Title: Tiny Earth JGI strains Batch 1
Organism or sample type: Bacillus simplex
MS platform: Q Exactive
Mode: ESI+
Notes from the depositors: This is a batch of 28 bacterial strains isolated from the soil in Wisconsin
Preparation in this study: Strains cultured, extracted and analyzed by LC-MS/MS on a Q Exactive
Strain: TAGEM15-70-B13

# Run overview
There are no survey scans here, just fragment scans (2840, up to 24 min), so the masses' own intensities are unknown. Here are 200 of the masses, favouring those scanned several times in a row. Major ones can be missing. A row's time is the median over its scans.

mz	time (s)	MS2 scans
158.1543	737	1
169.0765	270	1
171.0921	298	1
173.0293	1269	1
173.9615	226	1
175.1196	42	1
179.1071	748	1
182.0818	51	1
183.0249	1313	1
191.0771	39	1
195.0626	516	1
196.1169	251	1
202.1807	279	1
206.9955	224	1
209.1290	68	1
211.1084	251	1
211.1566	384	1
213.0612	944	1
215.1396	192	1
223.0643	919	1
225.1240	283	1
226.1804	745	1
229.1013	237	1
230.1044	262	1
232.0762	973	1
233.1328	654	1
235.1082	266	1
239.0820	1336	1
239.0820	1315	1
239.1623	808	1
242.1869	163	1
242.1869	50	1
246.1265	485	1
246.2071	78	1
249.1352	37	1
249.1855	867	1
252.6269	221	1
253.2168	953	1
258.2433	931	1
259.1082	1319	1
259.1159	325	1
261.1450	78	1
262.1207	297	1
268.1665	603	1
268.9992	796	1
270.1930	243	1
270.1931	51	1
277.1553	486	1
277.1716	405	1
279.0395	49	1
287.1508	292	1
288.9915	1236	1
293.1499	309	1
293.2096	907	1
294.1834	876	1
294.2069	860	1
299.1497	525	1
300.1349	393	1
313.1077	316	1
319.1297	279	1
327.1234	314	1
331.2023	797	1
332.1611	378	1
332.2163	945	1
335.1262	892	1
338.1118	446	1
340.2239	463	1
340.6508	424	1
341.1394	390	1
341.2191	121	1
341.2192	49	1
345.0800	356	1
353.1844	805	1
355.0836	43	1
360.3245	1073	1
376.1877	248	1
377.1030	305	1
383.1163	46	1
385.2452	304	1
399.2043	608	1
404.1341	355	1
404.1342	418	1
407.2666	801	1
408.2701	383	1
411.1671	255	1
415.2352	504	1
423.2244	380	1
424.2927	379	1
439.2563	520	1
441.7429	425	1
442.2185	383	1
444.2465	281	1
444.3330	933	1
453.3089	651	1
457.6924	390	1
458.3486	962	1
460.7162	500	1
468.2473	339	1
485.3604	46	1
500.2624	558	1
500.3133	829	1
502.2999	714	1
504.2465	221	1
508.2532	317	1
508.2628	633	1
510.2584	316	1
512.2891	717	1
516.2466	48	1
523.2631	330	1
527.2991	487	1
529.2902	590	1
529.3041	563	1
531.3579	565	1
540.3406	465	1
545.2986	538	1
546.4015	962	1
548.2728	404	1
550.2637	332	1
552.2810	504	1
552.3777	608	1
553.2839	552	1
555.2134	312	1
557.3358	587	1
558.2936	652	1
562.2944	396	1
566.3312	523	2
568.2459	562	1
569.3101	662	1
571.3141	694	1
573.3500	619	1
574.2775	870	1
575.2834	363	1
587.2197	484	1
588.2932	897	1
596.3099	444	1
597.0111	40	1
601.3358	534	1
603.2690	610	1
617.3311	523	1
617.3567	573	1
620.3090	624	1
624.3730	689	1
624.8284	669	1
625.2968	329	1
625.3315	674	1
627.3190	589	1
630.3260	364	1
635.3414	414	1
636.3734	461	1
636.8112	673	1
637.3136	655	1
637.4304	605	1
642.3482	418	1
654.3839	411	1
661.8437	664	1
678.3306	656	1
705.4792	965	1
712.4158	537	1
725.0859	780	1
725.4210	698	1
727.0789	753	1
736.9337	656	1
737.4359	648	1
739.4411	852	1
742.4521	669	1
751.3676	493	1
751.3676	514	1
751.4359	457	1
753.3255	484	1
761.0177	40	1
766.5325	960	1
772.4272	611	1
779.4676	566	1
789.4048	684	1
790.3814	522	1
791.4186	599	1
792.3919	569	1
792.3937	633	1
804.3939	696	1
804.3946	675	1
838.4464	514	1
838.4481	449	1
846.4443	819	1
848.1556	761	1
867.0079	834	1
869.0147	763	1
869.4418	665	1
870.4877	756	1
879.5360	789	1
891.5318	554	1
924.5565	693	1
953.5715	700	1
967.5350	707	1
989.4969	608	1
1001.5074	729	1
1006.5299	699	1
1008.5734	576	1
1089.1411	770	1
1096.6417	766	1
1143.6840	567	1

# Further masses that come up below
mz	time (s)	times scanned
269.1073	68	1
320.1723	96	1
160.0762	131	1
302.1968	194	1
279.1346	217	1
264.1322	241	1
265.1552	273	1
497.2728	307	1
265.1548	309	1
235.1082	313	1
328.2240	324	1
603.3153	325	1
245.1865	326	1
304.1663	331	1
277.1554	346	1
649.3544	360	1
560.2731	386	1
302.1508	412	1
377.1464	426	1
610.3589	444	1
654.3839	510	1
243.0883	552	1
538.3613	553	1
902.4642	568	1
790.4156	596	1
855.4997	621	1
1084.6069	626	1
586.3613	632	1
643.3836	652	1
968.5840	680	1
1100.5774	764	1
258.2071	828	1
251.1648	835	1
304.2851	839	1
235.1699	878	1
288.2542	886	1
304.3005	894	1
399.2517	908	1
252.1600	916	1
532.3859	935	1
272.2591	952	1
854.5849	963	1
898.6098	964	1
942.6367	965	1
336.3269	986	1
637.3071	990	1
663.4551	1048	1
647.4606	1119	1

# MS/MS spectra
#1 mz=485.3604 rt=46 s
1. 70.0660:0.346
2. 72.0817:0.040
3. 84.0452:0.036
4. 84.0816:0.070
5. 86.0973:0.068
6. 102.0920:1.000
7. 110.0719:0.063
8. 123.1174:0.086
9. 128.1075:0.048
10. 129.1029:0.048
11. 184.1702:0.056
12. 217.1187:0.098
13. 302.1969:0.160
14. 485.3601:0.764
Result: Peaks explained: 102.0920 C5H12NO+, 70.0660 C4H8N+. [M+H]+ of C26H48N2O6; best candidate, uncertain: CC1(C)CC(OC(=O)CCC(=O)OC2CC(C)(C)N(CCO)C(C)(C)C2)CC(C)(C)N1CCO. Estimated probability 0.69.
Possible structures for C26H48N2O6 [M+H]+ (probability): CC1(C)CC(OC(=O)CCC(=O)OC2CC(C)(C)N(CCO)C(C)(C)C2)CC(C)(C)N1CCO: 69%; CCON1C(C)(C)CC(OC(=O)CCC(=O)OC2CC(C)(C)N(OCC)C(C)(C)C2)CC1(C)C: 4%; not listed: 27%

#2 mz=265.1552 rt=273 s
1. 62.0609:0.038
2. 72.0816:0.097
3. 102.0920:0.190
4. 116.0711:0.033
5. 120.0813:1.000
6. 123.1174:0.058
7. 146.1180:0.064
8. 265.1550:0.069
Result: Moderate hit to Phenylalanylvaline, CC(C)C(NC(=O)C(N)Cc1ccccc1)C(=O)O; C14H20N2O3 as [M+H]+. The formula is firmer than the structure. Class: Organic acids and derivatives > Carboxylic acids and derivatives.

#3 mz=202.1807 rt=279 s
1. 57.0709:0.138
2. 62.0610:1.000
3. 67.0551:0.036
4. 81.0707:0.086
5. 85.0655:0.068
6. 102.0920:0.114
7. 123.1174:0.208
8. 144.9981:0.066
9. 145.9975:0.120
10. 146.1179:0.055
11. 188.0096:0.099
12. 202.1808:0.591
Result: Assigned ions: 123.1174 C9H15+, 62.0610 C2H8NO+. [M+H]+ of C11H23NO2, probably 4-Hydroxy-1-(2-hydroxyethyl)-2,2,6,6-tetramethylpiperidine, CC1(C)CC(O)CC(C)(C)N1CCO. Estimated probability 0.84.
Possible structures for C11H23NO2 [M+H]+ (probability): 4-Hydroxy-1-(2-hydroxyethyl)-2,2,6,6-tetramethylpiperidine, CC1(C)CC(O)CC(C)(C)N1CCO: 84%; not listed: 16%

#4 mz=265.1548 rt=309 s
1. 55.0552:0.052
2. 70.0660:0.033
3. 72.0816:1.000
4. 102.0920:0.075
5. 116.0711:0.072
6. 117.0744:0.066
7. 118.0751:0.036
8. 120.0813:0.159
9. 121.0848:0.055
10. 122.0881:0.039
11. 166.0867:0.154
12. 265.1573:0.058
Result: Fragments: 166.0867 C9H12NO2+, 120.0813 C8H10N+, 102.0920 C5H12NO+, 72.0816 C4H10N+. [M+H]+ of C14H20N2O3; probably Valylphenylalanine, CC(C)C(N)C(=O)NC(Cc1ccccc1)C(=O)O or a near isomer. Estimated probability 0.75. Class: Carboxylic acids and derivatives.

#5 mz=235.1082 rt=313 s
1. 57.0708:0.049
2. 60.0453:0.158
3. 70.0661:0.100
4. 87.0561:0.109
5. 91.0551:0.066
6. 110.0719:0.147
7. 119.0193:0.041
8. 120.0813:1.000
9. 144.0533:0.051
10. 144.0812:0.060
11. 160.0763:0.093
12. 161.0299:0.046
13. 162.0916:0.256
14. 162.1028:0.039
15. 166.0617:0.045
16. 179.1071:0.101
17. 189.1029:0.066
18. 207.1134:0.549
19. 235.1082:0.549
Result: Losses from the precursor: CO to 207.1134. Fragment formulas: 207.1134 C11H15N2O2+, 120.0813 C8H10N+. [M+H]+ of C12H14N2O3; a weak lead is CYCLO(-PHE-SER), O=C1NC(Cc2ccccc2)C(=O)NC1CO or something close to it. Estimated probability 0.61. Class: Carboxylic acids and derivatives.

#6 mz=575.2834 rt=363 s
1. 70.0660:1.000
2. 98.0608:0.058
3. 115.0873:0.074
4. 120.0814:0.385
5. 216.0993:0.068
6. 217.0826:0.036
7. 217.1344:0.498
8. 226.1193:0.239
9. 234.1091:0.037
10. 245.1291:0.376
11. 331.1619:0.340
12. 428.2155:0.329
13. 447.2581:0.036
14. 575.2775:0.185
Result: Assigned product ions: 217.1344 C13H17N2O+, 70.0660 C4H8N+. [M+H]+ of C27H38N6O8; probably NC(=O)CCC(NC(=O)C1CCCN1C(=O)C1CCCN1C(=O)C(N)Cc1ccccc1)C(=O)NC(CO)C(=O)O or a near isomer. Estimated probability 0.73. Class: Polypeptides.

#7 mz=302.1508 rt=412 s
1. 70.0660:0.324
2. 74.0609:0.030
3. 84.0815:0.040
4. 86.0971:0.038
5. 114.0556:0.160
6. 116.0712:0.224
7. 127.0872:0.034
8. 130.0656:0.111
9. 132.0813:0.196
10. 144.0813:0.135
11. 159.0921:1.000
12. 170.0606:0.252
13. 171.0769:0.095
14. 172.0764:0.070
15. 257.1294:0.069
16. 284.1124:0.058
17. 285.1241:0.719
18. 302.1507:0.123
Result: Assigned ions: 285.1241 C16H17N2O3+, 159.0921 C10H11N2+, 70.0660 C4H8N+. [M+H]+ of C16H19N3O3: trp-pro, NC(Cc1c[nH]c2ccccc12)C(=O)N1CCCC1C(=O)O, or an isomer much like it. Estimated probability 0.93. Class: Carboxylic acids and derivatives.

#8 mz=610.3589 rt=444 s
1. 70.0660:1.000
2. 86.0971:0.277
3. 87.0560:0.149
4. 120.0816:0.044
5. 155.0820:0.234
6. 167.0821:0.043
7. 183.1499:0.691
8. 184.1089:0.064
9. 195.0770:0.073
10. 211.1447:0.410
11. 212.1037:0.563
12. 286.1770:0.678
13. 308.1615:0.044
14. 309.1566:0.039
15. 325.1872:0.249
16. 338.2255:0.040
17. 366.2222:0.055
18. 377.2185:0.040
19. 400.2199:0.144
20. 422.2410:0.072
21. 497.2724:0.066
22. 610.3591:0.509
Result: Assigned ions: 286.1770 C13H24N3O4+, 183.1499 C10H19N2O+, 70.0660 C4H8N+. [M+H]+ of C28H47N7O8; a weak lead is CCC(C)C(N)C(=O)N1CCCC1C(=O)NC(CC(N)=O)C(=O)N1CCCC1C(=O)NC(C(=O)NCC(=O)O)C(C)CC or something close to it. Estimated probability 0.52.

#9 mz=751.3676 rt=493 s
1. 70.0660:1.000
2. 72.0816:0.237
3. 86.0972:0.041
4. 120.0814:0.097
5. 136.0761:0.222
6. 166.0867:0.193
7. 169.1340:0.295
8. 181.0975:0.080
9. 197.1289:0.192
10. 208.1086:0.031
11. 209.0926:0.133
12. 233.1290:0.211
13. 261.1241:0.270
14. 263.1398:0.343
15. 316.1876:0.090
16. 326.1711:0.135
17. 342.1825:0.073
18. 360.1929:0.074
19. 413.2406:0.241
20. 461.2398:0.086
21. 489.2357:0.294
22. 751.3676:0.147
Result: Fragment formulas: 489.2357 C24H33N4O7+, 263.1398 C14H19N2O3+, 261.1241 C14H17N2O3+, 169.1340 C9H17N2O+, 72.0816 C4H10N+, 70.0660 C4H8N+. [M+H]+ of C38H50N6O10; a weak lead is CC(C)C(NC(=O)C1CCCN1C(=O)C(N)Cc1ccc(O)cc1)C(=O)NC(CCC(=O)O)C(=O)N1CCCC1C(=O)NC(Cc1ccccc1)C(=O)O or something close to it. Estimated probability 0.62. Class: Carboxylic acids and derivatives.

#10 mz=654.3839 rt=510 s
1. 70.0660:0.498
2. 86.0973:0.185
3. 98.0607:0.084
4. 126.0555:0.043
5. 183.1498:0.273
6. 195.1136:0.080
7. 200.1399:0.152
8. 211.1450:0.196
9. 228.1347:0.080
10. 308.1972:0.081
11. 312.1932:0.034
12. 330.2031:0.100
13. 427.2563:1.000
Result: Fragment formulas: 427.2563 C20H35N4O6+, 211.1450 C11H19N2O2+, 200.1399 C9H18N3O2+, 183.1498 C10H19N2O+, 86.0973 C5H12N+, 70.0660 C4H8N+. [M+H]+ of C30H51N7O9; a weak lead is CCC(C)C(NC(=O)C(N)CC(N)=O)C(=O)N1CCCC1C(=O)N1CCCC1C(=O)NC(CC(C)C)C(=O)NC(C(=O)O)C(C)O or something close to it. Estimated probability 0.52. Class: Polypeptides.

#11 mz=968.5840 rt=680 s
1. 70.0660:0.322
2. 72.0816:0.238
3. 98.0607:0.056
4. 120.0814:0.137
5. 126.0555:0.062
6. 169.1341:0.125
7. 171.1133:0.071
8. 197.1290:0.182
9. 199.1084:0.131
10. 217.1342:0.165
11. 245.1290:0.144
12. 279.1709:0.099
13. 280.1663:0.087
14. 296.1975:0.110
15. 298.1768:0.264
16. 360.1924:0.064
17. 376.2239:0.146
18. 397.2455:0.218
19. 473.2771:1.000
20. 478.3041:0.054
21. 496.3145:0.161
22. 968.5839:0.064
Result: [M+H]+ of C49H77N9O11; a weak lead is CC(C)CC(NC(=O)C(Cc1ccccc1)NC(=O)C1CCCN1C(=O)C1CCCN1C(=O)C(NC(=O)C(NC(=O)C(NC(=O)C1CCCN1C(=O)C(N)C(C)O)C(C)C)C(C)C)C(C)C)C(=O)O or something close to it. Estimated probability 0.51. Class: Polypeptides.
Possible structures for C49H77N9O11 [M+H]+ (probability): CC(C)CC(NC(=O)C(Cc1ccccc1)NC(=O)C1CCCN1C(=O)C1CCCN1C(=O)C(NC(=O)C(NC(=O)C(NC(=O)C1CCCN1C(=O)C(N)C(C)O)C(C)C)C(C)C)C(C)C)C(=O)O: 29%; not listed: 71%

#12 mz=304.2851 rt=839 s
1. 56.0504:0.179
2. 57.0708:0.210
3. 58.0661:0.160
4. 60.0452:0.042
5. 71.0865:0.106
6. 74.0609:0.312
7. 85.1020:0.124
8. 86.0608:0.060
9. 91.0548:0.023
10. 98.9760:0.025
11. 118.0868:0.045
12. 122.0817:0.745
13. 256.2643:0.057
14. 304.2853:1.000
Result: Assigned product ions: 122.0817 C4H12NO3+, 74.0609 C3H8NO+, 57.0708 C4H9+. [M+H]+ of C17H37NO3; a weak lead is N,N-bis(2-hydroxyethyl)tridecan-1-amine oxide, CCCCCCCCCCCCC[N+]([O-])(CCO)CCO or something close to it. Estimated probability 0.51.

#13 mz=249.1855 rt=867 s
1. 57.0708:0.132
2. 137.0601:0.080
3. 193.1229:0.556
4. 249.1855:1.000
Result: Losses from the precursor: C4H8 to 193.1229. Fragments: 193.1229 C12H17O2+, 137.0601 C8H9O2+, 57.0708 C4H9+. [M+H]+ of C16H24O2, probably 3',5'-Bis(tert-butyl)-4'-hydroxyacetophenone, CC(=O)c1cc(C(C)(C)C)c(O)c(C(C)(C)C)c1. Estimated probability 0.76.
Possible structures for C16H24O2 [M+H]+ (probability): 3',5'-Bis(tert-butyl)-4'-hydroxyacetophenone, CC(=O)c1cc(C(C)(C)C)c(O)c(C(C)(C)C)c1: 76%; 1-(3,5-ditert-butyl-2-hydroxyphenyl)ethanone, CC(=O)c1cc(C(C)(C)C)cc(C(C)(C)C)c1O: 3%; 7-tert-butyl-2,2,8-trimethyl-3,4-dihydrochromen-6-ol, Cc1c2c(cc(O)c1C(C)(C)C)CCC(C)(C)O2: 3%; not listed: 18%

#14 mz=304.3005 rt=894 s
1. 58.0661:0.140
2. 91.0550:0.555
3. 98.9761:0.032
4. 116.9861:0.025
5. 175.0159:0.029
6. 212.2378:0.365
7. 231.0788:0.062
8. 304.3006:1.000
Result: Peaks explained: 212.2378 C14H30N+, 91.0550 C7H7+. [M]+ of C21H38N; probably Benzododecinium, CCCCCCCCCCCC[N+](C)(C)Cc1ccccc1 or a near isomer. Estimated probability 0.84. Class: Benzene and substituted derivatives.

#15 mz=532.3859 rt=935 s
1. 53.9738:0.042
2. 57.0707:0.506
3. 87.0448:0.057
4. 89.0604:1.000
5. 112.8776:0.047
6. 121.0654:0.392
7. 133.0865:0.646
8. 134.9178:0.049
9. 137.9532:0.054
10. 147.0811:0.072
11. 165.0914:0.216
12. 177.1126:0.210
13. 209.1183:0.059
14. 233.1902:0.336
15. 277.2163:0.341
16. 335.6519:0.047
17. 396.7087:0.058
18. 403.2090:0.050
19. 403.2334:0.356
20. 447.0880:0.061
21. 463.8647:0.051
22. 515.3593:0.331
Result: Losses from the precursor: NH3 to 515.3593. Peaks explained: 121.0654 C8H9O+, 57.0707 C4H9+. [M+NH4]+ of C28H50O8, probably CC(C)(C)CC(C)(C)c1ccc(OCCOCCOCCOCCOCCOCCOCCO)cc1. Estimated probability 0.76. Class: Benzene and substituted derivatives.
Possible structures for C28H50O8 [M+NH4]+ (probability): CC(C)(C)CC(C)(C)c1ccc(OCCOCCOCCOCCOCCOCCOCCO)cc1: 76%; not listed: 24%

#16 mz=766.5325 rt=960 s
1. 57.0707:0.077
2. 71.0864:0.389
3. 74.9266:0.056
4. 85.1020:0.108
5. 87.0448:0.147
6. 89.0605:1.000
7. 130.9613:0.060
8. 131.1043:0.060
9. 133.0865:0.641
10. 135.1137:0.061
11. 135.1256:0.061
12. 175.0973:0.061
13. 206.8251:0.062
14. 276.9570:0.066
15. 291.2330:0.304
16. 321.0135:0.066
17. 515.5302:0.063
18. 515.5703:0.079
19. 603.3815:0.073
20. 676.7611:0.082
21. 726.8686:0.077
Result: Fragment formulas: 291.2330 C19H31O2+, 133.0865 C6H13O3+, 89.0605 C4H9O2+, 71.0864 C5H11+. [M+NH4]+ of C39H72O13; a weak lead is CCCCCCCCCc1ccc(OCCOCCOCCOCCOCCOCCOCCOCCOCCOCCOCCOCCO)cc1 or something close to it. Estimated probability 0.52. Class: Phenol ethers.
Possible structures for C39H72O13 [M+NH4]+ (probability): CCCCCCCCCc1ccc(OCCOCCOCCOCCOCCOCCOCCOCCOCCOCCOCCOCCO)cc1: 34%; CCCCCCC(C)(C)c1ccc(OCCOCCOCCOCCOCCOCCOCCOCCOCCOCCOCCOCCO)cc1: 10%; CCC(C)CCC(CC)c1ccc(OCCOCCOCCOCCOCCOCCOCCOCCOCCOCCOCCOCCO)cc1: 6%; CCCCC(CCCC)c1ccc(OCCOCCOCCOCCOCCOCCOCCOCCOCCOCCOCCOCCO)cc1: 3%; not listed: 47%

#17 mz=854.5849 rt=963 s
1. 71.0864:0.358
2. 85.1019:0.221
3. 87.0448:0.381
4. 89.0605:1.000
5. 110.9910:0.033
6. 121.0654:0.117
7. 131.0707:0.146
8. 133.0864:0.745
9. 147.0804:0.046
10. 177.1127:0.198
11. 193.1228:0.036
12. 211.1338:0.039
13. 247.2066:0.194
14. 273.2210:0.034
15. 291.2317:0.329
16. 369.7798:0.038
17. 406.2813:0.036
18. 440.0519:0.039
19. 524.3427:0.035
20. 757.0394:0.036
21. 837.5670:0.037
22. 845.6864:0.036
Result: Assigned ions: 133.0864 C6H13O3+, 89.0605 C4H9O2+, 87.0448 C4H7O2+, 71.0864 C5H11+. [M+NH4]+ of C43H80O15; a weak lead is CCCCCCCCCc1ccc(OCCOCCOCCOCCOCCOCCOCCOCCOCCOCCOCCOCCOCCOCCO)cc1 or something close to it. Estimated probability 0.52.
Possible structures for C43H80O15 [M+NH4]+ (probability): CCCCCCCCCc1ccc(OCCOCCOCCOCCOCCOCCOCCOCCOCCOCCOCCOCCOCCOCCO)cc1: 33%; CCC(C)CCC(CC)c1ccc(OCCOCCOCCOCCOCCOCCOCCOCCOCCOCCOCCOCCOCCOCCO)cc1: 6%; CCCCCCC(C)(C)c1ccc(OCCOCCOCCOCCOCCOCCOCCOCCOCCOCCOCCOCCOCCOCCO)cc1: 4%; not listed: 57%

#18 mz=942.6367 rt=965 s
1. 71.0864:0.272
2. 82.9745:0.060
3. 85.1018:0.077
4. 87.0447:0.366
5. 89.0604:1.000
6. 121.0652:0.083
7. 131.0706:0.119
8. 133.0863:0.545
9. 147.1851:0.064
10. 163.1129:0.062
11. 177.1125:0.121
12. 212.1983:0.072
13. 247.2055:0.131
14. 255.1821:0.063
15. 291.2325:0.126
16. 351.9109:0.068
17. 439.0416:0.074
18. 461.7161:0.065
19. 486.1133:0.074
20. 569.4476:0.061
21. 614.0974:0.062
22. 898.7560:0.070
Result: Assigned ions: 291.2325 C19H31O2+, 177.1125 C8H17O4+, 133.0863 C6H13O3+, 89.0604 C4H9O2+, 87.0447 C4H7O2+, 71.0864 C5H11+. [M+NH4]+ of C47H88O17; a weak lead is CCCCCCCCCc1ccc(OCCOCCOCCOCCOCCOCCOCCOCCOCCOCCOCCOCCOCCOCCOCCOCCO)cc1 or something close to it. Estimated probability 0.52.
Possible structures for C47H88O17 [M+NH4]+ (probability): CCCCCCCCCc1ccc(OCCOCCOCCOCCOCCOCCOCCOCCOCCOCCOCCOCCOCCOCCOCCOCCO)cc1: 37%; CCCCCCC(C)(C)c1ccc(OCCOCCOCCOCCOCCOCCOCCOCCOCCOCCOCCOCCOCCOCCOCCOCCO)cc1: 7%; CCCCCC(C)(CC)c1ccc(OCCOCCOCCOCCOCCOCCOCCOCCOCCOCCOCCOCCOCCOCCOCCOCCO)cc1: 6%; CCCC(C)(CC(C)C)c1ccc(OCCOCCOCCOCCOCCOCCOCCOCCOCCOCCOCCOCCOCCOCCOCCOCCO)cc1: 6%; not listed: 44%

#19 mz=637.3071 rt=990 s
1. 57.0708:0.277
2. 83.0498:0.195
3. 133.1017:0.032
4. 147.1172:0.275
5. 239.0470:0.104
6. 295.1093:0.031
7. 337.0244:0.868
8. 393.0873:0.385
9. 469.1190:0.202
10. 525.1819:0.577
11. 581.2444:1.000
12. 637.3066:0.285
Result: Losses from the precursor: C4H8 to 581.2444. [M+H]+ of C33H50O8P2; best candidate, uncertain: CC(C)(C)c1ccc(OP2(=O)OCC3(CO2)COP(=O)(Oc2ccc(C(C)(C)C)cc2C(C)(C)C)OC3)c(C(C)(C)C)c1. Estimated probability 0.65. Class: Organic phosphoric acids and derivatives.
Possible structures for C33H50O8P2 [M+H]+ (probability): CC(C)(C)c1ccc(OP2(=O)OCC3(CO2)COP(=O)(Oc2ccc(C(C)(C)C)cc2C(C)(C)C)OC3)c(C(C)(C)C)c1: 65%; not listed: 35%

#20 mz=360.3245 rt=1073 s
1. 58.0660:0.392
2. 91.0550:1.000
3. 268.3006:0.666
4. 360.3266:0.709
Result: Tentatively the lipid FA 22:1 amide (C22H43NO, [M+Na]+). This ion alone may not settle the call. Estimated probability 0.91.

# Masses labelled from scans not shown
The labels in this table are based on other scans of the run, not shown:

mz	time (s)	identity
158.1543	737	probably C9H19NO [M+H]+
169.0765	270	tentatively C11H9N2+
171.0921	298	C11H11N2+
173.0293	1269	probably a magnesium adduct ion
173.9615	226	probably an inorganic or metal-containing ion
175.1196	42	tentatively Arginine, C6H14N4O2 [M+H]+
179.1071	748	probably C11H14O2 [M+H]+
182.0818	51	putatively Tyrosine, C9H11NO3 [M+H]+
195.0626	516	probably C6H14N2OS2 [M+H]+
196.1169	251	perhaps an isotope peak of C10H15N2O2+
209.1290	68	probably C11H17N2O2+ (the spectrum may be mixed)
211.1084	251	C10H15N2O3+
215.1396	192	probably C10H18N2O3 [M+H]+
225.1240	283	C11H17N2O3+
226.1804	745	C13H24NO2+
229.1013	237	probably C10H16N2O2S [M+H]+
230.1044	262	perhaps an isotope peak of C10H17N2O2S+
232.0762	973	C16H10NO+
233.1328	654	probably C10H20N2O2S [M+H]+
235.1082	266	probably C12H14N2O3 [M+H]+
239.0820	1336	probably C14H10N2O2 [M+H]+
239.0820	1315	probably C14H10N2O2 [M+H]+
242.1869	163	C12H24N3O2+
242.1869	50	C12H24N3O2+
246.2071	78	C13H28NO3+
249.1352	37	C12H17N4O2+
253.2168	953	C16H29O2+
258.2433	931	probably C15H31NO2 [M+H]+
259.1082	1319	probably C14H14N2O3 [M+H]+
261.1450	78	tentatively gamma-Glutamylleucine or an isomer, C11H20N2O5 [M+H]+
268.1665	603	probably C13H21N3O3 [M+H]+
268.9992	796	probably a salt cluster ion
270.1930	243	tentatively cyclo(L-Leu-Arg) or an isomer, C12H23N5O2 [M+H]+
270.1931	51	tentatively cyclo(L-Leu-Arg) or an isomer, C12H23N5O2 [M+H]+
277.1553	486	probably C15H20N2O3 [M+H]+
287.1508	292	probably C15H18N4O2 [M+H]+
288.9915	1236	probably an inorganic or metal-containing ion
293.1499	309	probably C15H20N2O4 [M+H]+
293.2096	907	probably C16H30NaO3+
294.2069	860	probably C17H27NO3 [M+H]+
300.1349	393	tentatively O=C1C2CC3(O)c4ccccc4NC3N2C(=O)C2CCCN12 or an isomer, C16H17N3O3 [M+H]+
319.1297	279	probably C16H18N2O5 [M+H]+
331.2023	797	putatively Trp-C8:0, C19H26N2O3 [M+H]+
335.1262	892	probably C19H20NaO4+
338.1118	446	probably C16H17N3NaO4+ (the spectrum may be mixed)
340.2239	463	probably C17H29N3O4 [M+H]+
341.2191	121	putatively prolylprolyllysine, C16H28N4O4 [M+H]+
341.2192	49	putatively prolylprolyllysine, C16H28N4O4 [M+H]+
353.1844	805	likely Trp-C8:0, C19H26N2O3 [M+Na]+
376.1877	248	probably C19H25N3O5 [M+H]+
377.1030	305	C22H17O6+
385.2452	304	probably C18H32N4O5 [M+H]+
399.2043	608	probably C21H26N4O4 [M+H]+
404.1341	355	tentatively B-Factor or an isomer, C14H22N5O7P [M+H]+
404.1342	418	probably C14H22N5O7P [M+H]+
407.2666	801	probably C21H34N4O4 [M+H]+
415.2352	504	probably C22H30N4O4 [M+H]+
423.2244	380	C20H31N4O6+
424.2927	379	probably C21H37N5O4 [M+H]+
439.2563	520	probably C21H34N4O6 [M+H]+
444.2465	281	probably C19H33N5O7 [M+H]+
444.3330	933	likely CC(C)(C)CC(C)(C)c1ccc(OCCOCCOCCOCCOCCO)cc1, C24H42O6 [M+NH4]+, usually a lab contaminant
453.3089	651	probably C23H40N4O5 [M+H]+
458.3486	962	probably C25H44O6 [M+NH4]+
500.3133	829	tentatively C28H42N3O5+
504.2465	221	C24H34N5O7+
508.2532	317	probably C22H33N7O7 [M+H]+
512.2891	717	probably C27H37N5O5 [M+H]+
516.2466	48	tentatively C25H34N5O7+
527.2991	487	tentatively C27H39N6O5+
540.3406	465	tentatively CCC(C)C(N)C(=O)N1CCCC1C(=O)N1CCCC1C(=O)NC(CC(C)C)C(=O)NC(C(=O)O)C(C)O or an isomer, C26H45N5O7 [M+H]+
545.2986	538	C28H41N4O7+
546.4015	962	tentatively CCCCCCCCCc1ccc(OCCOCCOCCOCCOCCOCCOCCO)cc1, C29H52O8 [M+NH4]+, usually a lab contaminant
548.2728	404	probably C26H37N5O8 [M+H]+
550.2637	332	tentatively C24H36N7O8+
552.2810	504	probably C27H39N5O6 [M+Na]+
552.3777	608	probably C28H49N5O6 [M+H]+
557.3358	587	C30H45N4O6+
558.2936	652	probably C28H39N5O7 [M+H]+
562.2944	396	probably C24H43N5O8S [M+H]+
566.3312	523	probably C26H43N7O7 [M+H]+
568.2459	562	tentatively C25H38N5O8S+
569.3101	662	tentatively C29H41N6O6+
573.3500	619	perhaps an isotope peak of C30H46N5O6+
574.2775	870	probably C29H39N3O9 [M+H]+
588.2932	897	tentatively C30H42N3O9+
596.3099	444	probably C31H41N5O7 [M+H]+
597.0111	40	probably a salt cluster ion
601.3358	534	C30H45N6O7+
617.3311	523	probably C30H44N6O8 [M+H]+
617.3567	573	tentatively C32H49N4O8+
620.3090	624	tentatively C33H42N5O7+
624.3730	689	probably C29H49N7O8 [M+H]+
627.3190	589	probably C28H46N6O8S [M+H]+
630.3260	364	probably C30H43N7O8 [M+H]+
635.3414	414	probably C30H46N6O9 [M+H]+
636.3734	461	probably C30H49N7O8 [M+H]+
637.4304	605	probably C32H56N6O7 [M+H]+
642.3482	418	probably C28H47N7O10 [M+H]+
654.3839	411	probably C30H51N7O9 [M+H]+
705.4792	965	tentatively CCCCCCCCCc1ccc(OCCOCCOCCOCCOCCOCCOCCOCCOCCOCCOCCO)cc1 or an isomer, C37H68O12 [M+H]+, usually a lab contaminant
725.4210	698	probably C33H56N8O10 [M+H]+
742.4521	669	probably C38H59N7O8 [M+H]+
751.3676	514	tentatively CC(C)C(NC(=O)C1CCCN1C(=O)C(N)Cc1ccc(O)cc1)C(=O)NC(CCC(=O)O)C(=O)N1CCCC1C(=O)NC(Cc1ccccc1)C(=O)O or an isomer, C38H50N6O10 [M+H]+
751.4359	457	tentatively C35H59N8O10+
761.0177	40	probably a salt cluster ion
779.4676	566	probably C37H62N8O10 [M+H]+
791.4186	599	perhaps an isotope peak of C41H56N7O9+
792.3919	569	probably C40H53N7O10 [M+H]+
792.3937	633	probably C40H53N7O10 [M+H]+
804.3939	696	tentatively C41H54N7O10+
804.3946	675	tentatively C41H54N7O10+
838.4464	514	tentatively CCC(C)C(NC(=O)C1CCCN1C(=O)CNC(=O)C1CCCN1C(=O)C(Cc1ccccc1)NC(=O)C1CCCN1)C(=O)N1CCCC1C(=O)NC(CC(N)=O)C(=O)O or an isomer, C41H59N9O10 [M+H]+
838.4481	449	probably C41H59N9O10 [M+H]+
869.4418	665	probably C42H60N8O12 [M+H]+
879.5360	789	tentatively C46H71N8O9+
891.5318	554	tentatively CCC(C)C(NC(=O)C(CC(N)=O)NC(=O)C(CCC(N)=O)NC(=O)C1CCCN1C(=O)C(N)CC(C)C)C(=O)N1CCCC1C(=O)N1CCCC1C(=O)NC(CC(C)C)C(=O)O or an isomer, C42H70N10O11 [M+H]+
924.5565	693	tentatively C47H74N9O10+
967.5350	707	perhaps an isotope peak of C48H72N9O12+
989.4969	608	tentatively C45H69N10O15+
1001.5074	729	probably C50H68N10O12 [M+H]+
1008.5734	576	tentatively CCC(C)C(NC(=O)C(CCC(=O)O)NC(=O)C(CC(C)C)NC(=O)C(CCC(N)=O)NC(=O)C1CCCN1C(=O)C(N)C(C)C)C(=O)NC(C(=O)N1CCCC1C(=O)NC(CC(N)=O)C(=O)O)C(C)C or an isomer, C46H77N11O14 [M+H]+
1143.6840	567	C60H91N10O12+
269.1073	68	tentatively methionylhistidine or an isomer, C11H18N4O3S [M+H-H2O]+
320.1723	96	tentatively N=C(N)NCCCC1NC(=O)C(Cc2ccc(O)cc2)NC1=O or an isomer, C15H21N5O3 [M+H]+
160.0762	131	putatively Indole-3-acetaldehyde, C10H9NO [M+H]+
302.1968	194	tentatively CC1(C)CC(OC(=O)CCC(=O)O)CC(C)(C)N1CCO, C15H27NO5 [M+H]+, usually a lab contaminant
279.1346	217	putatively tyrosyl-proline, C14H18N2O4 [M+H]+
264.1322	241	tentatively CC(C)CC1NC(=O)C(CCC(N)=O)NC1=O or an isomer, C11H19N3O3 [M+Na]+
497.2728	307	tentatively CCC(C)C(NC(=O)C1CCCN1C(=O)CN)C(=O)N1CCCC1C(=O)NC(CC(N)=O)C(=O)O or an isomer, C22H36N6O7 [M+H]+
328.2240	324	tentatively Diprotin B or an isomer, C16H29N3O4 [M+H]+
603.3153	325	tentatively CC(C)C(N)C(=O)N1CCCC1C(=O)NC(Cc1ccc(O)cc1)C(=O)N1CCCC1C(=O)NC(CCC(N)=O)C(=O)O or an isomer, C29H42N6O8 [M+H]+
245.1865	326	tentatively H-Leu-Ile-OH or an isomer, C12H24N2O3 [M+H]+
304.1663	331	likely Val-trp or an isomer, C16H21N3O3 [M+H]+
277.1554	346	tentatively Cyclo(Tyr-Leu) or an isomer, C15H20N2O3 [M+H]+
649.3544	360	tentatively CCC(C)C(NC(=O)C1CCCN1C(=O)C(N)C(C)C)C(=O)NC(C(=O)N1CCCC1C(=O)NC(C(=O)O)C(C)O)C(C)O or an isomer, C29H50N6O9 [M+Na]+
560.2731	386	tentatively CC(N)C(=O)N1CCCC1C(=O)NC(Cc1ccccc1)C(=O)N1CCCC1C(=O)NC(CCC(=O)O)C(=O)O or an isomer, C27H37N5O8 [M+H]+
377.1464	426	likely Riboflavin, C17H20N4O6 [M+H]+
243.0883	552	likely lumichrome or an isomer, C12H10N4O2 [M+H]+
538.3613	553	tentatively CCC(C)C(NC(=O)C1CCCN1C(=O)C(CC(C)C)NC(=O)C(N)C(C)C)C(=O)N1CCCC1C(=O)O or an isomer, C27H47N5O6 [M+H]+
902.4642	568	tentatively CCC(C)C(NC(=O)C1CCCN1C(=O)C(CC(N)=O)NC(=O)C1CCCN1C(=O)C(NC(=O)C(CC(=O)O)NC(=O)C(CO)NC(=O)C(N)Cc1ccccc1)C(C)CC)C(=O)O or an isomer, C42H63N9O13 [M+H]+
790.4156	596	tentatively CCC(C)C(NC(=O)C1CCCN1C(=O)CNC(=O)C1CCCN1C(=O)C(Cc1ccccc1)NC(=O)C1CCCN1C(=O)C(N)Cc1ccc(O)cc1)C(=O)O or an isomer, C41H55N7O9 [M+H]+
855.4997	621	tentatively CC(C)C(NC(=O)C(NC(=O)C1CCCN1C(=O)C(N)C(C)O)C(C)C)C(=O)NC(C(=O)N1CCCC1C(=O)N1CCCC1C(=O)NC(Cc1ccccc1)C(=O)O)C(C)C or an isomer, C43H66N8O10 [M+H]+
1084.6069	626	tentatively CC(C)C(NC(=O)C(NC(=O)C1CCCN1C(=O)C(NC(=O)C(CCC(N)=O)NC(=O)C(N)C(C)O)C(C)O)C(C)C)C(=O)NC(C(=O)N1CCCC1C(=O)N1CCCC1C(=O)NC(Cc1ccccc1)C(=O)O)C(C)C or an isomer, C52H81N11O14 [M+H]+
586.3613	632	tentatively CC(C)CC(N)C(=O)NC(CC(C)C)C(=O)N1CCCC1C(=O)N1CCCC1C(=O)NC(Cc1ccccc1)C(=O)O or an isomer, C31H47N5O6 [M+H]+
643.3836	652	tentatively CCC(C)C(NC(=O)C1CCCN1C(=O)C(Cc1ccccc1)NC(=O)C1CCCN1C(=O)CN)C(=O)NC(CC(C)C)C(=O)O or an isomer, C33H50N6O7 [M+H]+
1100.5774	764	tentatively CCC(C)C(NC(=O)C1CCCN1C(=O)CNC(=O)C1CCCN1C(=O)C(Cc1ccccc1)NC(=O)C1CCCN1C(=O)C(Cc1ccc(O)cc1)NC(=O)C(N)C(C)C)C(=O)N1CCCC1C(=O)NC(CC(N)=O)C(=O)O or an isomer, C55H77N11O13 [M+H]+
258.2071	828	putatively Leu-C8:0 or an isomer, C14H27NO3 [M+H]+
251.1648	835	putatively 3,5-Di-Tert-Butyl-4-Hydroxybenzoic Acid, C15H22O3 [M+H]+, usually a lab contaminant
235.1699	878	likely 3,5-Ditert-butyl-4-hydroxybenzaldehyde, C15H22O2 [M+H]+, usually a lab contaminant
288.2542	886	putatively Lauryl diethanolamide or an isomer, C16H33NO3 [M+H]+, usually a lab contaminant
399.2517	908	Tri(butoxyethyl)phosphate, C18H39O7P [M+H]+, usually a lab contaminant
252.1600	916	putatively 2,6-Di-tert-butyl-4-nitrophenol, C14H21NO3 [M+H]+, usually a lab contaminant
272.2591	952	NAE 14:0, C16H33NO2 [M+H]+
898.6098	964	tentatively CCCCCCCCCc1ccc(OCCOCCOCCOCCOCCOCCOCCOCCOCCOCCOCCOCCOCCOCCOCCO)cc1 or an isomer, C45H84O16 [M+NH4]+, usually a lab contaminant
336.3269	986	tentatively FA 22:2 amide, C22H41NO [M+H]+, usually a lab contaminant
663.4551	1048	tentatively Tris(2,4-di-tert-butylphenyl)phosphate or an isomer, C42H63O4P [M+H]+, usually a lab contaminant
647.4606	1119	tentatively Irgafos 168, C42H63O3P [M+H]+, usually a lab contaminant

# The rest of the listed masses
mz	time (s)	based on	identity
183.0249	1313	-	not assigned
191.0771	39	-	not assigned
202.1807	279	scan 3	likely 4-Hydroxy-1-(2-hydroxyethyl)-2,2,6,6-tetramethylpiperidine, C11H23NO2 [M+H]+, usually a lab contaminant
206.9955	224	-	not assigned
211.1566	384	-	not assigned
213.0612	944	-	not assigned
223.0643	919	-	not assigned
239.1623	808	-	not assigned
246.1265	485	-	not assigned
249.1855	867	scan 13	likely 3',5'-Bis(tert-butyl)-4'-hydroxyacetophenone, C16H24O2 [M+H]+, usually a lab contaminant
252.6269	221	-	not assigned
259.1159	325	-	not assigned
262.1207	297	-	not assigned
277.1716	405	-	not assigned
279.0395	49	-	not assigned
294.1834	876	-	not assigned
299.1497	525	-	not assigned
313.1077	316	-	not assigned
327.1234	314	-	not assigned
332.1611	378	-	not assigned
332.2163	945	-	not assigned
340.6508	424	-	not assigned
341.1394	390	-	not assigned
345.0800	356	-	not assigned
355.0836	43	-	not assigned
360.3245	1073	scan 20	tentatively FA 22:1 amide, C22H43NO [M+Na]+, usually a lab contaminant
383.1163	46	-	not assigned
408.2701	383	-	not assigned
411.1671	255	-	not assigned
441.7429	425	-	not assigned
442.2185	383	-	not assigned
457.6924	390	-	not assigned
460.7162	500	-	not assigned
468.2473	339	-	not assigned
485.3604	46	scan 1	tentatively CC1(C)CC(OC(=O)CCC(=O)OC2CC(C)(C)N(CCO)C(C)(C)C2)CC(C)(C)N1CCO, C26H48N2O6 [M+H]+, usually a lab contaminant
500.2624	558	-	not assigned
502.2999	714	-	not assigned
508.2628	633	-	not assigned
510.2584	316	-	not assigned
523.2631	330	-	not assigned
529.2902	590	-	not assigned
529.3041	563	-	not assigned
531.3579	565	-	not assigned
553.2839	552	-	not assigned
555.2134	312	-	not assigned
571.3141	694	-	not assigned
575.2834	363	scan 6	likely NC(=O)CCC(NC(=O)C1CCCN1C(=O)C1CCCN1C(=O)C(N)Cc1ccccc1)C(=O)NC(CO)C(=O)O or an isomer, C27H38N6O8 [M+H]+
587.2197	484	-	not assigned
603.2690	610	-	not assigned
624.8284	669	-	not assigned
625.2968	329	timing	probably [M+Na]+ of the molecule that gives 603.3153 (C29H42N6O8)
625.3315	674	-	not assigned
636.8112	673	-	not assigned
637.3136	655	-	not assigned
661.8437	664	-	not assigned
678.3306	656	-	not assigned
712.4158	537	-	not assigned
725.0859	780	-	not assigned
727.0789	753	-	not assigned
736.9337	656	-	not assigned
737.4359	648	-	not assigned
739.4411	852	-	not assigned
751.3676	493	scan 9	tentatively CC(C)C(NC(=O)C1CCCN1C(=O)C(N)Cc1ccc(O)cc1)C(=O)NC(CCC(=O)O)C(=O)N1CCCC1C(=O)NC(Cc1ccccc1)C(=O)O or an isomer, C38H50N6O10 [M+H]+
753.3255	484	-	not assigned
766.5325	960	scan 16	tentatively CCCCCCCCCc1ccc(OCCOCCOCCOCCOCCOCCOCCOCCOCCOCCOCCOCCO)cc1 or an isomer, C39H72O13 [M+NH4]+, usually a lab contaminant
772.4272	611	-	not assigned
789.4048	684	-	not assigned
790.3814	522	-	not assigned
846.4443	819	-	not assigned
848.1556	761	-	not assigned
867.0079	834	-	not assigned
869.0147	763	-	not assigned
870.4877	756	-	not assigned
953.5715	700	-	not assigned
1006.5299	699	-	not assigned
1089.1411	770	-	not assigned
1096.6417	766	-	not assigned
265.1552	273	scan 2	tentatively Phenylalanylvaline or an isomer, C14H20N2O3 [M+H]+
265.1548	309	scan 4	likely Valylphenylalanine or an isomer, C14H20N2O3 [M+H]+
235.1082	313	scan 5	tentatively CYCLO(-PHE-SER) or an isomer, C12H14N2O3 [M+H]+
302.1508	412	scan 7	trp-pro or an isomer, C16H19N3O3 [M+H]+
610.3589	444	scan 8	tentatively CCC(C)C(N)C(=O)N1CCCC1C(=O)NC(CC(N)=O)C(=O)N1CCCC1C(=O)NC(C(=O)NCC(=O)O)C(C)CC or an isomer, C28H47N7O8 [M+H]+
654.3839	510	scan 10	tentatively CCC(C)C(NC(=O)C(N)CC(N)=O)C(=O)N1CCCC1C(=O)N1CCCC1C(=O)NC(CC(C)C)C(=O)NC(C(=O)O)C(C)O or an isomer, C30H51N7O9 [M+H]+
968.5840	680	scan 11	tentatively CC(C)CC(NC(=O)C(Cc1ccccc1)NC(=O)C1CCCN1C(=O)C1CCCN1C(=O)C(NC(=O)C(NC(=O)C(NC(=O)C1CCCN1C(=O)C(N)C(C)O)C(C)C)C(C)C)C(C)C)C(=O)O or an isomer, C49H77N9O11 [M+H]+
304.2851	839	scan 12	tentatively N,N-bis(2-hydroxyethyl)tridecan-1-amine oxide or an isomer, C17H37NO3 [M+H]+, usually a lab contaminant
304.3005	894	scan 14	likely Benzododecinium or an isomer, C21H38N [M]+, usually a lab contaminant
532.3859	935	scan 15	likely CC(C)(C)CC(C)(C)c1ccc(OCCOCCOCCOCCOCCOCCOCCO)cc1, C28H50O8 [M+NH4]+, usually a lab contaminant
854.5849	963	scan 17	tentatively CCCCCCCCCc1ccc(OCCOCCOCCOCCOCCOCCOCCOCCOCCOCCOCCOCCOCCOCCO)cc1 or an isomer, C43H80O15 [M+NH4]+, usually a lab contaminant
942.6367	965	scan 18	tentatively CCCCCCCCCc1ccc(OCCOCCOCCOCCOCCOCCOCCOCCOCCOCCOCCOCCOCCOCCOCCOCCO)cc1 or an isomer, C47H88O17 [M+NH4]+, usually a lab contaminant
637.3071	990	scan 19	tentatively CC(C)(C)c1ccc(OP2(=O)OCC3(CO2)COP(=O)(Oc2ccc(C(C)(C)C)cc2C(C)(C)C)OC3)c(C(C)(C)C)c1, C33H50O8P2 [M+H]+, usually a lab contaminant

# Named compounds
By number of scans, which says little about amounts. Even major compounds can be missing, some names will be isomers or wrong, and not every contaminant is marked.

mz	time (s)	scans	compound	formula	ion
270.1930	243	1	tentatively cyclo(L-Leu-Arg) or an isomer	C12H23N5O2	[M+H]+
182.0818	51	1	putatively Tyrosine	C9H11NO3	[M+H]+
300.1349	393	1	tentatively O=C1C2CC3(O)c4ccccc4NC3N2C(=O)C2CCCN12 or an isomer	C16H17N3O3	[M+H]+
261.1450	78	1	tentatively gamma-Glutamylleucine or an isomer	C11H20N2O5	[M+H]+
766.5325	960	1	tentatively CCCCCCCCCc1ccc(OCCOCCOCCOCCOCCOCCOCCOCCOCCOCCOCCOCCO)cc1 or an isomer, usually a lab contaminant	C39H72O13	[M+NH4]+
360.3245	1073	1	tentatively FA 22:1 amide, usually a lab contaminant	C22H43NO	[M+Na]+
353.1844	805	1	likely Trp-C8:0	C19H26N2O3	[M+Na]+
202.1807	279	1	likely 4-Hydroxy-1-(2-hydroxyethyl)-2,2,6,6-tetramethylpiperidine, usually a lab contaminant	C11H23NO2	[M+H]+
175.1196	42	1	tentatively Arginine	C6H14N4O2	[M+H]+
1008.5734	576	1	tentatively CCC(C)C(NC(=O)C(CCC(=O)O)NC(=O)C(CC(C)C)NC(=O)C(CCC(N)=O)NC(=O)C1CCCN1C(=O)C(N)C(C)C)C(=O)NC(C(=O)N1CCCC1C(=O)NC(CC(N)=O)C(=O)O)C(C)C or an isomer	C46H77N11O14	[M+H]+
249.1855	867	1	likely 3',5'-Bis(tert-butyl)-4'-hydroxyacetophenone, usually a lab contaminant	C16H24O2	[M+H]+
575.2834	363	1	likely NC(=O)CCC(NC(=O)C1CCCN1C(=O)C1CCCN1C(=O)C(N)Cc1ccccc1)C(=O)NC(CO)C(=O)O or an isomer	C27H38N6O8	[M+H]+
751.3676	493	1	tentatively CC(C)C(NC(=O)C1CCCN1C(=O)C(N)Cc1ccc(O)cc1)C(=O)NC(CCC(=O)O)C(=O)N1CCCC1C(=O)NC(Cc1ccccc1)C(=O)O or an isomer	C38H50N6O10	[M+H]+
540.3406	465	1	tentatively CCC(C)C(N)C(=O)N1CCCC1C(=O)N1CCCC1C(=O)NC(CC(C)C)C(=O)NC(C(=O)O)C(C)O or an isomer	C26H45N5O7	[M+H]+
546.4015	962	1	tentatively CCCCCCCCCc1ccc(OCCOCCOCCOCCOCCOCCOCCO)cc1, usually a lab contaminant	C29H52O8	[M+NH4]+
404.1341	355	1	tentatively B-Factor or an isomer	C14H22N5O7P	[M+H]+
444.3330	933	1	likely CC(C)(C)CC(C)(C)c1ccc(OCCOCCOCCOCCOCCO)cc1, usually a lab contaminant	C24H42O6	[M+NH4]+
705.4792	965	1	tentatively CCCCCCCCCc1ccc(OCCOCCOCCOCCOCCOCCOCCOCCOCCOCCOCCO)cc1 or an isomer, usually a lab contaminant	C37H68O12	[M+H]+
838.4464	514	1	tentatively CCC(C)C(NC(=O)C1CCCN1C(=O)CNC(=O)C1CCCN1C(=O)C(Cc1ccccc1)NC(=O)C1CCCN1)C(=O)N1CCCC1C(=O)NC(CC(N)=O)C(=O)O or an isomer	C41H59N9O10	[M+H]+
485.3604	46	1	tentatively CC1(C)CC(OC(=O)CCC(=O)OC2CC(C)(C)N(CCO)C(C)(C)C2)CC(C)(C)N1CCO, usually a lab contaminant	C26H48N2O6	[M+H]+
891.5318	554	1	tentatively CCC(C)C(NC(=O)C(CC(N)=O)NC(=O)C(CCC(N)=O)NC(=O)C1CCCN1C(=O)C(N)CC(C)C)C(=O)N1CCCC1C(=O)N1CCCC1C(=O)NC(CC(C)C)C(=O)O or an isomer	C42H70N10O11	[M+H]+
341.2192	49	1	putatively prolylprolyllysine	C16H28N4O4	[M+H]+
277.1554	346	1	tentatively Cyclo(Tyr-Leu) or an isomer	C15H20N2O3	[M+H]+
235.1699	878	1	likely 3,5-Ditert-butyl-4-hydroxybenzaldehyde, usually a lab contaminant	C15H22O2	[M+H]+
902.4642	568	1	tentatively CCC(C)C(NC(=O)C1CCCN1C(=O)C(CC(N)=O)NC(=O)C1CCCN1C(=O)C(NC(=O)C(CC(=O)O)NC(=O)C(CO)NC(=O)C(N)Cc1ccccc1)C(C)CC)C(=O)O or an isomer	C42H63N9O13	[M+H]+
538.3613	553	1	tentatively CCC(C)C(NC(=O)C1CCCN1C(=O)C(CC(C)C)NC(=O)C(N)C(C)C)C(=O)N1CCCC1C(=O)O or an isomer	C27H47N5O6	[M+H]+
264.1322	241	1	tentatively CC(C)CC1NC(=O)C(CCC(N)=O)NC1=O or an isomer	C11H19N3O3	[M+Na]+
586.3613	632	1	tentatively CC(C)CC(N)C(=O)NC(CC(C)C)C(=O)N1CCCC1C(=O)N1CCCC1C(=O)NC(Cc1ccccc1)C(=O)O or an isomer	C31H47N5O6	[M+H]+
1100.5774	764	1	tentatively CCC(C)C(NC(=O)C1CCCN1C(=O)CNC(=O)C1CCCN1C(=O)C(Cc1ccccc1)NC(=O)C1CCCN1C(=O)C(Cc1ccc(O)cc1)NC(=O)C(N)C(C)C)C(=O)N1CCCC1C(=O)NC(CC(N)=O)C(=O)O or an isomer	C55H77N11O13	[M+H]+
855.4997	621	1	tentatively CC(C)C(NC(=O)C(NC(=O)C1CCCN1C(=O)C(N)C(C)O)C(C)C)C(=O)NC(C(=O)N1CCCC1C(=O)N1CCCC1C(=O)NC(Cc1ccccc1)C(=O)O)C(C)C or an isomer	C43H66N8O10	[M+H]+
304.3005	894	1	likely Benzododecinium or an isomer, usually a lab contaminant	C21H38N	[M]+
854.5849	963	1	tentatively CCCCCCCCCc1ccc(OCCOCCOCCOCCOCCOCCOCCOCCOCCOCCOCCOCCOCCOCCO)cc1 or an isomer, usually a lab contaminant	C43H80O15	[M+NH4]+
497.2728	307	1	tentatively CCC(C)C(NC(=O)C1CCCN1C(=O)CN)C(=O)N1CCCC1C(=O)NC(CC(N)=O)C(=O)O or an isomer	C22H36N6O7	[M+H]+
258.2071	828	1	putatively Leu-C8:0 or an isomer	C14H27NO3	[M+H]+
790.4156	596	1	tentatively CCC(C)C(NC(=O)C1CCCN1C(=O)CNC(=O)C1CCCN1C(=O)C(Cc1ccccc1)NC(=O)C1CCCN1C(=O)C(N)Cc1ccc(O)cc1)C(=O)O or an isomer	C41H55N7O9	[M+H]+
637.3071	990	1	tentatively CC(C)(C)c1ccc(OP2(=O)OCC3(CO2)COP(=O)(Oc2ccc(C(C)(C)C)cc2C(C)(C)C)OC3)c(C(C)(C)C)c1, usually a lab contaminant	C33H50O8P2	[M+H]+
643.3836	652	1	tentatively CCC(C)C(NC(=O)C1CCCN1C(=O)C(Cc1ccccc1)NC(=O)C1CCCN1C(=O)CN)C(=O)NC(CC(C)C)C(=O)O or an isomer	C33H50N6O7	[M+H]+
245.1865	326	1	tentatively H-Leu-Ile-OH or an isomer	C12H24N2O3	[M+H]+
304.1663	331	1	likely Val-trp or an isomer	C16H21N3O3	[M+H]+
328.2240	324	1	tentatively Diprotin B or an isomer	C16H29N3O4	[M+H]+
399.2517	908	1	Tri(butoxyethyl)phosphate, usually a lab contaminant	C18H39O7P	[M+H]+
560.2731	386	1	tentatively CC(N)C(=O)N1CCCC1C(=O)NC(Cc1ccccc1)C(=O)N1CCCC1C(=O)NC(CCC(=O)O)C(=O)O or an isomer	C27H37N5O8	[M+H]+
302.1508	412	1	trp-pro or an isomer	C16H19N3O3	[M+H]+
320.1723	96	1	tentatively N=C(N)NCCCC1NC(=O)C(Cc2ccc(O)cc2)NC1=O or an isomer	C15H21N5O3	[M+H]+
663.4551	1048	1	tentatively Tris(2,4-di-tert-butylphenyl)phosphate or an isomer, usually a lab contaminant	C42H63O4P	[M+H]+
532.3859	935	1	likely CC(C)(C)CC(C)(C)c1ccc(OCCOCCOCCOCCOCCOCCOCCO)cc1, usually a lab contaminant	C28H50O8	[M+NH4]+
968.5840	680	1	tentatively CC(C)CC(NC(=O)C(Cc1ccccc1)NC(=O)C1CCCN1C(=O)C1CCCN1C(=O)C(NC(=O)C(NC(=O)C(NC(=O)C1CCCN1C(=O)C(N)C(C)O)C(C)C)C(C)C)C(C)C)C(=O)O or an isomer	C49H77N9O11	[M+H]+
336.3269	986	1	tentatively FA 22:2 amide, usually a lab contaminant	C22H41NO	[M+H]+
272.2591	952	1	NAE 14:0	C16H33NO2	[M+H]+
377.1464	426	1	likely Riboflavin	C17H20N4O6	[M+H]+
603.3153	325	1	tentatively CC(C)C(N)C(=O)N1CCCC1C(=O)NC(Cc1ccc(O)cc1)C(=O)N1CCCC1C(=O)NC(CCC(N)=O)C(=O)O or an isomer	C29H42N6O8	[M+H]+
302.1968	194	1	tentatively CC1(C)CC(OC(=O)CCC(=O)O)CC(C)(C)N1CCO, usually a lab contaminant	C15H27NO5	[M+H]+
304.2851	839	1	tentatively N,N-bis(2-hydroxyethyl)tridecan-1-amine oxide or an isomer, usually a lab contaminant	C17H37NO3	[M+H]+
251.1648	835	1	putatively 3,5-Di-Tert-Butyl-4-Hydroxybenzoic Acid, usually a lab contaminant	C15H22O3	[M+H]+
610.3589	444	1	tentatively CCC(C)C(N)C(=O)N1CCCC1C(=O)NC(CC(N)=O)C(=O)N1CCCC1C(=O)NC(C(=O)NCC(=O)O)C(C)CC or an isomer	C28H47N7O8	[M+H]+
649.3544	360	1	tentatively CCC(C)C(NC(=O)C1CCCN1C(=O)C(N)C(C)C)C(=O)NC(C(=O)N1CCCC1C(=O)NC(C(=O)O)C(C)O)C(C)O or an isomer	C29H50N6O9	[M+Na]+
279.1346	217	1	putatively tyrosyl-proline	C14H18N2O4	[M+H]+
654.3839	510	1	tentatively CCC(C)C(NC(=O)C(N)CC(N)=O)C(=O)N1CCCC1C(=O)N1CCCC1C(=O)NC(CC(C)C)C(=O)NC(C(=O)O)C(C)O or an isomer	C30H51N7O9	[M+H]+
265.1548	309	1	likely Valylphenylalanine or an isomer	C14H20N2O3	[M+H]+
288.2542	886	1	putatively Lauryl diethanolamide or an isomer, usually a lab contaminant	C16H33NO3	[M+H]+
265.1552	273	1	tentatively Phenylalanylvaline or an isomer	C14H20N2O3	[M+H]+
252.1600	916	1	putatively 2,6-Di-tert-butyl-4-nitrophenol, usually a lab contaminant	C14H21NO3	[M+H]+
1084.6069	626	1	tentatively CC(C)C(NC(=O)C(NC(=O)C1CCCN1C(=O)C(NC(=O)C(CCC(N)=O)NC(=O)C(N)C(C)O)C(C)O)C(C)C)C(=O)NC(C(=O)N1CCCC1C(=O)N1CCCC1C(=O)NC(Cc1ccccc1)C(=O)O)C(C)C or an isomer	C52H81N11O14	[M+H]+
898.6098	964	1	tentatively CCCCCCCCCc1ccc(OCCOCCOCCOCCOCCOCCOCCOCCOCCOCCOCCOCCOCCOCCOCCO)cc1 or an isomer, usually a lab contaminant	C45H84O16	[M+NH4]+
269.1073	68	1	tentatively methionylhistidine or an isomer	C11H18N4O3S	[M+H-H2O]+
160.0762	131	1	putatively Indole-3-acetaldehyde	C10H9NO	[M+H]+
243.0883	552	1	likely lumichrome or an isomer	C12H10N4O2	[M+H]+
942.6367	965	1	tentatively CCCCCCCCCc1ccc(OCCOCCOCCOCCOCCOCCOCCOCCOCCOCCOCCOCCOCCOCCOCCOCCO)cc1 or an isomer, usually a lab contaminant	C47H88O17	[M+NH4]+
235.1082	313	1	tentatively CYCLO(-PHE-SER) or an isomer	C12H14N2O3	[M+H]+
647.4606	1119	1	tentatively Irgafos 168, usually a lab contaminant	C42H63O3P	[M+H]+